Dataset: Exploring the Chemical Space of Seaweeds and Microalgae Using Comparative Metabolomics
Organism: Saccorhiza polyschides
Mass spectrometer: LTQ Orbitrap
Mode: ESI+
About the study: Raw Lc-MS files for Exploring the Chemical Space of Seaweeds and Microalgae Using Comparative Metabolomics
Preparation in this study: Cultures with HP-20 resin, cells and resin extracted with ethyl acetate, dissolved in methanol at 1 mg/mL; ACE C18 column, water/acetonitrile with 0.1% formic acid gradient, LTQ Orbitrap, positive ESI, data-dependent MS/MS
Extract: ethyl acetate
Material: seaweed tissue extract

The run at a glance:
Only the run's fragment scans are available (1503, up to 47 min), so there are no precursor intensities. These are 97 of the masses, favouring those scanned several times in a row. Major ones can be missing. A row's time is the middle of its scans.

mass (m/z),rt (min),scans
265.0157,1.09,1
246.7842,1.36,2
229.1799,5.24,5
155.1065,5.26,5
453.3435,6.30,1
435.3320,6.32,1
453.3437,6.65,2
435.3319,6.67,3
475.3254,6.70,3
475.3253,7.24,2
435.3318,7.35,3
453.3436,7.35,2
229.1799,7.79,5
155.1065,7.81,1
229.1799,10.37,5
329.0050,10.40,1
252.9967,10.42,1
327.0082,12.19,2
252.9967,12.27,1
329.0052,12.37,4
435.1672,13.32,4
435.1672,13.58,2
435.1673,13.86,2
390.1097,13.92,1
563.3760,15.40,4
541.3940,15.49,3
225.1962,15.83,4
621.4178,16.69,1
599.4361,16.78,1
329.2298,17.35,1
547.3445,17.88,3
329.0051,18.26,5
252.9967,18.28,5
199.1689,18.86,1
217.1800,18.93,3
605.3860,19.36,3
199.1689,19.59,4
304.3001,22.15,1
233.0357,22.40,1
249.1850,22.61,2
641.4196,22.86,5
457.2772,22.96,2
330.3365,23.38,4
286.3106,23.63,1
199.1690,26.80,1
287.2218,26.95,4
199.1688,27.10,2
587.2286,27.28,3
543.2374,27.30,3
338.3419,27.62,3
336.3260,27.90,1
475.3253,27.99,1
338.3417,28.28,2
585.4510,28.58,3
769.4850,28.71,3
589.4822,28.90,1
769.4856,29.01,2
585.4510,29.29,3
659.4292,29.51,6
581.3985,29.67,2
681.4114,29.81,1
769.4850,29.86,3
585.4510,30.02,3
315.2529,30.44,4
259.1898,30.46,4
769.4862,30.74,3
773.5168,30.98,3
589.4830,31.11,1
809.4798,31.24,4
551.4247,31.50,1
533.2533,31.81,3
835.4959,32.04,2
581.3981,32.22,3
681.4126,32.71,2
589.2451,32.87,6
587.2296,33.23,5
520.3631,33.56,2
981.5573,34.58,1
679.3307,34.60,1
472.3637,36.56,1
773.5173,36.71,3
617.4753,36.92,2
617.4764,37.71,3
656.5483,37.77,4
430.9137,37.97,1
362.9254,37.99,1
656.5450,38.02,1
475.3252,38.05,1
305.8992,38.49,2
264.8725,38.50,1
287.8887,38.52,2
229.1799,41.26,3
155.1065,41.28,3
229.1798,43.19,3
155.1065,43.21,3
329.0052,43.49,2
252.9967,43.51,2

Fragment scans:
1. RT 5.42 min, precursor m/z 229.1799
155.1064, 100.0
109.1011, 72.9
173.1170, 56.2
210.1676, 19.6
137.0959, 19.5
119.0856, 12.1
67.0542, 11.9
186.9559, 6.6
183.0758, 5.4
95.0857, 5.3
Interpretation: Likely formula C13H24O3 ([M+H]+, ion C13H25O3+). Confidence 0.72.
Peak formulas, by exact mass: m/z 67.0542 C5H7+ (C8H18O3 lost) | m/z 95.0857 C7H11+ (C6H14O3 lost) | m/z 109.1011 C8H13+ (C5H12O3 lost) | m/z 119.0856 C9H11+ | m/z 155.1064 C9H15O2+ (C4H10O lost) | m/z 173.1170 C9H17O3+ (C4H8 lost)

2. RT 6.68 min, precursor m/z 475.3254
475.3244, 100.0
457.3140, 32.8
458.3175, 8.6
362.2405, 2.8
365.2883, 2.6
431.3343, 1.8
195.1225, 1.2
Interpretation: Likely formula C24H44N4O4 ([M+Na]+, ion C24H44N4NaO4+). Confidence 0.88.
Possible structures for C24H44N4O4 [M+Na]+ (probability): O=C1CCCCCNC(=O)CCCCCNC(=O)CCCCCNC(=O)CCCCCN1 (0.25) | CC(C)CC1NC(=O)C(CC(C)C)NC(=O)C(CC(C)C)NC(=O)C(CC(C)C)NC1=O (0.16) | O=C1CCCCC(=O)NCCCCCCNC(=O)CCCCC(=O)NCCCCCCN1 (0.04) | none of these (0.55)
Peak formulas, by exact mass: m/z 362.2405 C18H33N3NaO3+ (C6H11NO lost) | m/z 365.2883 C18H38N4NaO2+ (C6H6O2 lost) | m/z 457.3140 C24H42N4NaO3+ (H2O lost) | m/z 475.3244 precursor

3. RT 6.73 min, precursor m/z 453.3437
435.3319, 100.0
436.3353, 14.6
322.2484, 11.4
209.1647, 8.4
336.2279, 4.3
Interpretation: Comes out with scan 2, and the two masses fit one molecule, C24H44N4O4, as [M+Na]+ there and [M+H]+ here. [M+H]+ of C24H44N4O4; best candidate, uncertain: O=C1CCCCCNC(=O)CCCCCNC(=O)CCCCCNC(=O)CCCCCN1. Confidence 0.65. Class: Lactams.
Possible structures for C24H44N4O4 [M+H]+ (probability): O=C1CCCCCNC(=O)CCCCCNC(=O)CCCCCNC(=O)CCCCCN1 (0.65) | none of these (0.35)
Peak formulas, by exact mass: m/z 209.1647 C12H21N2O+ | m/z 322.2484 C18H32N3O2+ (C6H13NO2 lost) | m/z 336.2279 C18H30N3O3+ (C6H15NO lost) | m/z 435.3319 C24H43N4O3+ (H2O lost)

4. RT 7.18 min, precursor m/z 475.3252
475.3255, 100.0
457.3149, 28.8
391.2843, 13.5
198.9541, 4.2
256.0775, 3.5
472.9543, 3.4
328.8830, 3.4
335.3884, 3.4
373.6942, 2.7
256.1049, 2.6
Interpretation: Likely formula C24H44N4O4 ([M+Na]+, ion C24H44N4NaO4+). A better scan would help confirm this. Confidence 0.83.
Possible structures for C24H44N4O4 [M+Na]+ (probability): O=C1CCCCCNC(=O)CCCCCNC(=O)CCCCCNC(=O)CCCCCN1 (0.20) | CC(C)CC1NC(=O)C(CC(C)C)NC(=O)C(CC(C)C)NC(=O)C(CC(C)C)NC1=O (0.13) | O=C1CCCCC(=O)NCCCCCCNC(=O)CCCCC(=O)NCCCCCCN1 (0.03) | none of these (0.64)
Peak formulas, by exact mass: m/z 457.3149 C24H42N4NaO3+ (H2O lost) | m/z 475.3255 precursor

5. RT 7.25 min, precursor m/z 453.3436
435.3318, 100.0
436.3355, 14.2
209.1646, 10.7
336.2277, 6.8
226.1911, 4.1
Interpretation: [M+H]+ of C24H44N4O4; best candidate, uncertain: O=C1CCCCC(=O)NCCCCCCNC(=O)CCCCC(=O)NCCCCCCN1. Confidence 0.65. Class: Lactams.
Possible structures for C24H44N4O4 [M+H]+ (probability): O=C1CCCCC(=O)NCCCCCCNC(=O)CCCCC(=O)NCCCCCCN1 (0.65) | O=C1CCCCCNC(=O)CCCCCNC(=O)CCCCCNC(=O)CCCCCN1 (0.08) | none of these (0.27)
Peak formulas, by exact mass: m/z 209.1646 C12H21N2O+ | m/z 226.1911 C12H24N3O+ | m/z 336.2277 C18H30N3O3+ (C6H15NO lost) | m/z 435.3318 C24H43N4O3+ (H2O lost)

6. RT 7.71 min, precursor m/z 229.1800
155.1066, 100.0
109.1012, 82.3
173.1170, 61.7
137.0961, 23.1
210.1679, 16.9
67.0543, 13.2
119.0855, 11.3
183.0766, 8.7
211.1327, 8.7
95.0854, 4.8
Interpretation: Likely formula C13H24O3 ([M+H]+, ion C13H25O3+). Confidence 0.71.
Peak formulas, by exact mass: m/z 67.0543 C5H7+ (C8H18O3 lost) | m/z 95.0854 C7H11+ (C6H14O3 lost) | m/z 109.1012 C8H13+ (C5H12O3 lost) | m/z 119.0855 C9H11+ | m/z 155.1066 C9H15O2+ (C4H10O lost) | m/z 173.1170 C9H17O3+ (C4H8 lost)

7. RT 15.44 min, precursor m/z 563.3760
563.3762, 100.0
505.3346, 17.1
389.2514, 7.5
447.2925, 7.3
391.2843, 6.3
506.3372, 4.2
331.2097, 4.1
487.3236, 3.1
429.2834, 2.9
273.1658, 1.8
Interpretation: Tentatively PPG (9), CC(O)COC(C)COC(C)COC(C)COC(C)COC(C)COC(C)COC(C)COC(C)CO or a related isomer (C27H56O10, [M+Na]+). Confidence 0.60.
Possible structures for C27H56O10 [M+Na]+ (probability): PPG (9), CC(O)COC(C)COC(C)COC(C)COC(C)COC(C)COC(C)COC(C)COC(C)CO (0.47) | none of these (0.53)
Peak formulas, by exact mass: m/z 331.2097 C15H32NaO6+ | m/z 389.2514 C18H38NaO7+ (C9H18O3 lost) | m/z 391.2843 C24H39O4+ | m/z 429.2834 C21H42NaO7+ (C6H14O3 lost) | m/z 447.2925 C21H44NaO8+ (C6H12O2 lost) | m/z 487.3236 C24H48NaO8+ (C3H8O2 lost) | m/z 505.3346 C24H50NaO9+ (C3H6O lost) | m/z 563.3762 precursor

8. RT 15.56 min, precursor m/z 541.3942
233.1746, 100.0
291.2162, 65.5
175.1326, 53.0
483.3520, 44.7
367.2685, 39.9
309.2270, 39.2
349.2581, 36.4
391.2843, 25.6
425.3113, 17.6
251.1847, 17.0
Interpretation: Likely PPG (9), CC(O)COC(C)COC(C)COC(C)COC(C)COC(C)COC(C)COC(C)COC(C)CO (C27H56O10, [M+H]+). Confidence 0.73.
Possible structures for C27H56O10 [M+H]+ (probability): PPG (9), CC(O)COC(C)COC(C)COC(C)COC(C)COC(C)COC(C)COC(C)COC(C)CO (0.73) | none of these (0.27)
Peak formulas, by exact mass: m/z 175.1326 C9H19O3+ | m/z 233.1746 C12H25O4+ | m/z 251.1847 C12H27O5+ | m/z 291.2162 C15H31O5+ | m/z 309.2270 C15H33O6+ | m/z 349.2581 C18H37O6+ (C9H20O4 lost) | m/z 367.2685 C18H39O7+ (C9H18O3 lost) | m/z 425.3113 C21H45O8+ (C6H12O2 lost) | m/z 483.3520 C24H51O9+ (C3H6O lost)

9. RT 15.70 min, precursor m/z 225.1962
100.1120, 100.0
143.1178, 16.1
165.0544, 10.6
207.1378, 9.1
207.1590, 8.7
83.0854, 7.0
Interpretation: Likely Dicyclohexylurea, O=C(NC1CCCCC1)NC1CCCCC1 (C13H24N2O, [M+H]+). A better scan would help confirm this. Confidence 0.74.
Possible structures for C13H24N2O [M+H]+ (probability): Dicyclohexylurea, O=C(NC1CCCCC1)NC1CCCCC1 (0.74) | none of these (0.26)
Peak formulas, by exact mass: m/z 83.0854 C6H11+ (C7H14N2O lost) | m/z 100.1120 C6H14N+ (C7H11NO lost) | m/z 143.1178 C7H15N2O+ (C6H10 lost)

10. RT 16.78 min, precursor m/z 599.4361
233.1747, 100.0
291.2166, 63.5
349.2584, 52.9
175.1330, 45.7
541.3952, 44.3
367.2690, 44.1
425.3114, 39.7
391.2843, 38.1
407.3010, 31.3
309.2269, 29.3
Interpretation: [M+H]+ of C30H62O11; best candidate, uncertain: PPG (10), CC(O)COC(C)COC(C)COC(C)COC(C)COC(C)COC(C)COC(C)COC(C)COC(C)CO. Confidence 0.68. Class: Organooxygen compounds.
Possible structures for C30H62O11 [M+H]+ (probability): PPG (10), CC(O)COC(C)COC(C)COC(C)COC(C)COC(C)COC(C)COC(C)COC(C)COC(C)CO (0.68) | none of these (0.32)
Peak formulas, by exact mass: m/z 175.1330 C9H19O3+ | m/z 233.1747 C12H25O4+ | m/z 291.2166 C15H31O5+ | m/z 309.2269 C15H33O6+ | m/z 349.2584 C18H37O6+ | m/z 367.2690 C18H39O7+ | m/z 407.3010 C21H43O7+ (C9H20O4 lost) | m/z 425.3114 C21H45O8+ (C9H18O3 lost) | m/z 541.3952 C27H57O10+ (C3H6O lost)

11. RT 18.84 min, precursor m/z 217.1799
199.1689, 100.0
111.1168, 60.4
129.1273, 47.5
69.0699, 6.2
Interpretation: Likely formula C12H24O3 ([M+H]+, ion C12H25O3+). Confidence 0.99.
Possible structures for C12H24O3 [M+H]+ (probability): CC(C)C(=O)OCC(C)(C)C(O)C(C)C (0.10) | 3-hydroxy-2,4,4-trimethylpentyl 2-methylpropanoate, CC(C)C(=O)OCC(C)C(O)C(C)(C)C (0.03) | none of these (0.87)
Peak formulas, by exact mass: m/z 69.0699 C5H9+ (C7H16O3 lost) | m/z 111.1168 C8H15+ (C4H10O3 lost) | m/z 129.1273 C8H17O+ (C4H8O2 lost) | m/z 199.1689 C12H23O2+ (H2O lost)

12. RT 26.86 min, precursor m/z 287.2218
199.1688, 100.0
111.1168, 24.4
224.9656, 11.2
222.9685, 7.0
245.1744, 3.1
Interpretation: Likely formula C16H30O4 ([M+H]+, ion C16H31O4+). Confidence 1.00.
Possible structures for C16H30O4 [M+H]+ (probability): 2,2,4-Trimethyl-1,3-pentadienol diisobutyrate, CC(C)C(=O)OCC(C)(C)C(OC(=O)C(C)C)C(C)C (0.19) | CCCOC(=O)C(C)(C)CCC(C)(C)C(=O)OCCC (in silico) (0.04) | dipropyl 2-(2-methylpropyl)-2-propan-2-ylpropanedioate, CCCOC(=O)C(CC(C)C)(C(=O)OCCC)C(C)C (0.03) | none of these (0.74)
Peak formulas, by exact mass: m/z 111.1168 C8H15+ (C8H16O4 lost) | m/z 199.1688 C12H23O2+ (C4H8O2 lost)

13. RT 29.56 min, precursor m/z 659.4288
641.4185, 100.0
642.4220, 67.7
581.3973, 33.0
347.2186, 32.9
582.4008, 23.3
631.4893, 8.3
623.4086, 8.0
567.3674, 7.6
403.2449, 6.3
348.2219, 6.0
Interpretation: [M+H]+ of C42H58O6; best candidate, uncertain: Fucoxanthin, CC(=O)OC1CC(C)(C)C(=C=CC(C)=CC=CC(C)=CC=CC=C(C)C=CC=C(C)C(=O)CC23OC2(C)CC(O)CC3(C)C)C(C)(O)C1. Confidence 0.67. Class: Prenol lipids.
Possible structures for C42H58O6 [M+H]+ (probability): Fucoxanthin, CC(=O)OC1CC(C)(C)C(=C=CC(C)=CC=CC(C)=CC=CC=C(C)C=CC=C(C)C(=O)CC23OC2(C)CC(O)CC3(C)C)C(C)(O)C1 (0.67) | CC(=O)OC1CC(O)C(=C=C(C)C(C)=CC=CC(C)=CC=CC=C(C)C=CC=C(C)C(=O)CC23OC2(C)CC(O)CC3(C)C)C(C)(C)C1 (0.04) | CC(=O)OC1CC(C)(C)C(=CCC(C)=CC=CC(C)=CC=CC=C(C)C=CC=C(C)C(=O)CC23OC2(C)CC(O)CC32CC2)C(C)(O)C1 (0.03) | none of these (0.26)
Peak formulas, by exact mass: m/z 567.3674 C35H51O6+ (C7H8 lost) | m/z 581.3973 C40H53O3+ (C2H6O3 lost) | m/z 623.4086 C42H55O4+ (2 H2O lost) | m/z 641.4185 C42H57O5+ (H2O lost)

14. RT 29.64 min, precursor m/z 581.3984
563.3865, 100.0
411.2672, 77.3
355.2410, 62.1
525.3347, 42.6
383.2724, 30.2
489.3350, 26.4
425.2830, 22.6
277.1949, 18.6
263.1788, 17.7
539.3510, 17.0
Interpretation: Likely formula C40H52O3 ([M+H]+, ion C40H53O3+). Confidence 0.76. Class: Prenol lipids.
Peak formulas, by exact mass: m/z 263.1788 C20H23+ | m/z 277.1949 C21H25+ | m/z 355.2410 C27H31+ | m/z 383.2724 C29H35+ (C11H18O3 lost) | m/z 411.2672 C30H35O+ (C10H18O2 lost) | m/z 425.2830 C31H37O+ (C9H16O2 lost) | m/z 489.3350 C33H45O3+ (C7H8 lost) | m/z 525.3347 C36H45O3+ (C4H8 lost) | m/z 539.3510 C37H47O3+ (C3H6 lost)

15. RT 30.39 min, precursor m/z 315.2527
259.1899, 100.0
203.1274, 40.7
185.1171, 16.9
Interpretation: Likely Dibutyl sebacate, CCCCOC(=O)CCCCCCCCC(=O)OCCCC (C18H34O4, [M+H]+). Confidence 0.87. Class: Fatty Acyls.
Possible structures for C18H34O4 [M+H]+ (probability): Dibutyl sebacate, CCCCOC(=O)CCCCCCCCC(=O)OCCCC (0.87) | none of these (0.13)
Peak formulas, by exact mass: m/z 185.1171 C10H17O3+ (C8H18O lost) | m/z 203.1274 C10H19O4+ (C8H16 lost) | m/z 259.1899 C14H27O4+ (C4H8 lost)

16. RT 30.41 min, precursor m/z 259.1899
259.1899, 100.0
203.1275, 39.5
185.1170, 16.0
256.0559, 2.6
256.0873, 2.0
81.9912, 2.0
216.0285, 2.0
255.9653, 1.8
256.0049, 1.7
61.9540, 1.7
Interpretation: Likely formula C14H26O4 ([M+H]+, ion C14H27O4+). A better scan would help confirm this. Confidence 0.79.
Possible structures for C14H26O4 [M+H]+ (probability): dibutyladipate, CCCCOC(=O)CCCCC(=O)OCCCC (0.08) | Diisobutyl adipate, CC(C)COC(=O)CCCCC(=O)OCC(C)C (0.04) | 10-butoxy-10-oxodecanoic acid, CCCCOC(=O)CCCCCCCCC(=O)O (in silico) (0.03) | none of these (0.85)
Peak formulas, by exact mass: m/z 185.1170 C10H17O3+ (C4H10O lost) | m/z 203.1275 C10H19O4+ (C4H8 lost) | m/z 259.1899 precursor

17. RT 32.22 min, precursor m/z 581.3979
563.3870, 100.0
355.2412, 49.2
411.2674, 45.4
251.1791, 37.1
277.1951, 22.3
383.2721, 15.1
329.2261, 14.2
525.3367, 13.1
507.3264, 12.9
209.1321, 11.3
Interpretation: Likely formula C40H52O3 ([M+H]+, ion C40H53O3+). Confidence 0.75.
Peak formulas, by exact mass: m/z 209.1321 C16H17+ | m/z 251.1791 C19H23+ | m/z 277.1951 C21H25+ | m/z 329.2261 C25H29+ | m/z 355.2412 C27H31+ | m/z 411.2674 C30H35O+ (C10H18O2 lost) | m/z 507.3264 C36H43O2+ (C4H10O lost) | m/z 525.3367 C36H45O3+ (C4H8 lost) | m/z 563.3870 C40H51O2+ (H2O lost)

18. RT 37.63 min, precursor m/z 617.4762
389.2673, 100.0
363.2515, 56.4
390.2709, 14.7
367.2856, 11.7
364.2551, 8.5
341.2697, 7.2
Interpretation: Likely formula C36H66O6 ([M+Na]+, ion C36H66NaO6+). Confidence 0.99.
Peak formulas, by exact mass: m/z 363.2515 C20H36NaO4+ | m/z 389.2673 C22H38NaO4+

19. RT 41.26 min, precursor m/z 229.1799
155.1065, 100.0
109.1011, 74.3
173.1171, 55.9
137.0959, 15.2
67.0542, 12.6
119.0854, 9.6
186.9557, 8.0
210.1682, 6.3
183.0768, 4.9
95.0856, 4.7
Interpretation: Likely formula C13H24O3 ([M+H]+, ion C13H25O3+). Confidence 0.72.
Peak formulas, by exact mass: m/z 67.0542 C5H7+ (C8H18O3 lost) | m/z 95.0856 C7H11+ (C6H14O3 lost) | m/z 109.1011 C8H13+ (C5H12O3 lost) | m/z 119.0854 C9H11+ | m/z 155.1065 C9H15O2+ (C4H10O lost) | m/z 173.1171 C9H17O3+ (C4H8 lost)

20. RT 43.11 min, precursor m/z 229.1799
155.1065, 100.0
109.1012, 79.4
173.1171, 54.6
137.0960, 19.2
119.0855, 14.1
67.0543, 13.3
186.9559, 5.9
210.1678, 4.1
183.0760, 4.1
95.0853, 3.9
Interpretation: Likely formula C13H24O3 ([M+H]+, ion C13H25O3+). Confidence 0.72.
Peak formulas, by exact mass: m/z 67.0543 C5H7+ (C8H18O3 lost) | m/z 109.1012 C8H13+ (C5H12O3 lost) | m/z 119.0855 C9H11+ | m/z 155.1065 C9H15O2+ (C4H10O lost) | m/z 173.1171 C9H17O3+ (C4H8 lost)

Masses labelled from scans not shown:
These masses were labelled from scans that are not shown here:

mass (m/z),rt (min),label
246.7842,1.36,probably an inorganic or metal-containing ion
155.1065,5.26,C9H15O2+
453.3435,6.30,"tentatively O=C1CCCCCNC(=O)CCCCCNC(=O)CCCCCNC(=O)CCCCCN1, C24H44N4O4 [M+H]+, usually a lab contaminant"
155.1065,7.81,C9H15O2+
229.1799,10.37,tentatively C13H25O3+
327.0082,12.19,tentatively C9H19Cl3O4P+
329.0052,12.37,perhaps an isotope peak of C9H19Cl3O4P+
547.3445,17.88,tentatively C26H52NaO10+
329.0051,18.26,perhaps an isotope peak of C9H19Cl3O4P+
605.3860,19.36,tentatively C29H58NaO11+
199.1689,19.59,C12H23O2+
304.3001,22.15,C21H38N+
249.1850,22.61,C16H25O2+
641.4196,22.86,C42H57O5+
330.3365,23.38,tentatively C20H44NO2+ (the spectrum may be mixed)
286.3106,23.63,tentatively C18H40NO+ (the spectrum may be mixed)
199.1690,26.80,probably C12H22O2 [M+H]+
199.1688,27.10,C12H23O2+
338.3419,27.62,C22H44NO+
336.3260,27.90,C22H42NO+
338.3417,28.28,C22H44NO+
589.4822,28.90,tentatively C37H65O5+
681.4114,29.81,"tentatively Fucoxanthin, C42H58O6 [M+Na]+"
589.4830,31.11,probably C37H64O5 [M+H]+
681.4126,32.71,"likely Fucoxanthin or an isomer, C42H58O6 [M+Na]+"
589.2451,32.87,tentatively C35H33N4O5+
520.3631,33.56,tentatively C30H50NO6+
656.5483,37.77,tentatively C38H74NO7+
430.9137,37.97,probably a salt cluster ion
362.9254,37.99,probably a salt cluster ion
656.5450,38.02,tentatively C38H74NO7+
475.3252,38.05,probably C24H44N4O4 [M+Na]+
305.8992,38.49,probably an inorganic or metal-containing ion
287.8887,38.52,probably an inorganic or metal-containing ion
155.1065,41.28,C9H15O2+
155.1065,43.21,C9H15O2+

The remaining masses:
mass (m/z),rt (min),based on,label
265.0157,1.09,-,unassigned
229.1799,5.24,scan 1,probably C13H24O3 [M+H]+
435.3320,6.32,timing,"probably [M+H-H2O]+ of the molecule that gives 453.3435 (tentatively O=C1CCCCCNC(=O)CCCCCNC(=O)CCCCCNC(=O)CCCCCN1), usually a lab contaminant"
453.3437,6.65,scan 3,"tentatively O=C1CCCCCNC(=O)CCCCCNC(=O)CCCCCNC(=O)CCCCCN1, C24H44N4O4 [M+H]+, usually a lab contaminant"
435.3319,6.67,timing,"probably [M+H-H2O]+ of the molecule that gives 453.3437 (tentatively O=C1CCCCCNC(=O)CCCCCNC(=O)CCCCCNC(=O)CCCCCN1), usually a lab contaminant"
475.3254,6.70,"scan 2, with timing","probably [M+Na]+ of the molecule that gives 453.3437 (tentatively O=C1CCCCCNC(=O)CCCCCNC(=O)CCCCCNC(=O)CCCCCN1), usually a lab contaminant"
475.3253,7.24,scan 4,probably C24H44N4O4 [M+Na]+
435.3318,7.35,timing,"probably [M+H-H2O]+ of the molecule that gives 453.3436 (tentatively O=C1CCCCC(=O)NCCCCCCNC(=O)CCCCC(=O)NCCCCCCN1), usually a lab contaminant"
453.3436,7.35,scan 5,"tentatively O=C1CCCCC(=O)NCCCCCCNC(=O)CCCCC(=O)NCCCCCCN1, C24H44N4O4 [M+H]+, usually a lab contaminant"
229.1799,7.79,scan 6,probably C13H24O3 [M+H]+
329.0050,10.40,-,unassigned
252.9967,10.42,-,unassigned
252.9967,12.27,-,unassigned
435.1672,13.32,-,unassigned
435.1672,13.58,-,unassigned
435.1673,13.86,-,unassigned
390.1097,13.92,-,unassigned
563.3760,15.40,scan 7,"tentatively PPG (9) or an isomer, C27H56O10 [M+Na]+, usually a lab contaminant"
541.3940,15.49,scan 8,"likely PPG (9), C27H56O10 [M+H]+, usually a lab contaminant"
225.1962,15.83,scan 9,"likely Dicyclohexylurea, C13H24N2O [M+H]+, usually a lab contaminant"
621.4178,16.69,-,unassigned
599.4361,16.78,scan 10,"tentatively PPG (10), C30H62O11 [M+H]+, usually a lab contaminant"
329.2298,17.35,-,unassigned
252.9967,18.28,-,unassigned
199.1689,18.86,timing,probably [M+H-H2O]+ of the molecule that gives 217.1800 (C12H24O3)
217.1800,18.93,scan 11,probably C12H24O3 [M+H]+
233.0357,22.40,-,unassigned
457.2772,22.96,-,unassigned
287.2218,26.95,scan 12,probably C16H30O4 [M+H]+
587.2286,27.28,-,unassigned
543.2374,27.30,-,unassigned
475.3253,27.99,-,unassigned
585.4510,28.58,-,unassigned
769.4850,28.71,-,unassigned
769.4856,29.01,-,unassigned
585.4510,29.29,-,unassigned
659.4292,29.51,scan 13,"tentatively Fucoxanthin, C42H58O6 [M+H]+"
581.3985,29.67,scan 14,probably C40H52O3 [M+H]+
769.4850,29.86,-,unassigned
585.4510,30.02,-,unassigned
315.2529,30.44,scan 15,"likely Dibutyl sebacate, C18H34O4 [M+H]+, usually a lab contaminant"
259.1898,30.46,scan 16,probably C14H26O4 [M+H]+
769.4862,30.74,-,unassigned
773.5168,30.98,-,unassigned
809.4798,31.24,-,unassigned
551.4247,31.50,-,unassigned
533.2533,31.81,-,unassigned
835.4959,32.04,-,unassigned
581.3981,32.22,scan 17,probably C40H52O3 [M+H]+
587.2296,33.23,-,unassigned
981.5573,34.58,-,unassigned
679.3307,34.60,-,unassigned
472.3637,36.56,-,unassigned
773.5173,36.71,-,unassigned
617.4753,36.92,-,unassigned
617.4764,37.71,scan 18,probably C36H66O6 [M+Na]+
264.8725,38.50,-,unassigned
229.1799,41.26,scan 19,probably C13H24O3 [M+H]+
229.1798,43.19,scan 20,probably C13H24O3 [M+H]+
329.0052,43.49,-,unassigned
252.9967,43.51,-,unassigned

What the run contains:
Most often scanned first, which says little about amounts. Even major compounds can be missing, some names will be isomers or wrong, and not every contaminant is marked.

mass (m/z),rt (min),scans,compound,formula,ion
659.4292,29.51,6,tentatively Fucoxanthin,C42H58O6,[M+H]+
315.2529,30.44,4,"likely Dibutyl sebacate, usually a lab contaminant",C18H34O4,[M+H]+
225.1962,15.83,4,"likely Dicyclohexylurea, usually a lab contaminant",C13H24N2O,[M+H]+
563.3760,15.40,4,"tentatively PPG (9) or an isomer, usually a lab contaminant",C27H56O10,[M+Na]+
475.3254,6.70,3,"tentatively O=C1CCCCCNC(=O)CCCCCNC(=O)CCCCCNC(=O)CCCCCN1, usually a lab contaminant",C24H44N4O4,probably [M+Na]+
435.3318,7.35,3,"tentatively O=C1CCCCC(=O)NCCCCCCNC(=O)CCCCC(=O)NCCCCCCN1, usually a lab contaminant",C24H44N4O4,probably [M+H-H2O]+
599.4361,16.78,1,"tentatively PPG (10), usually a lab contaminant",C30H62O11,[M+H]+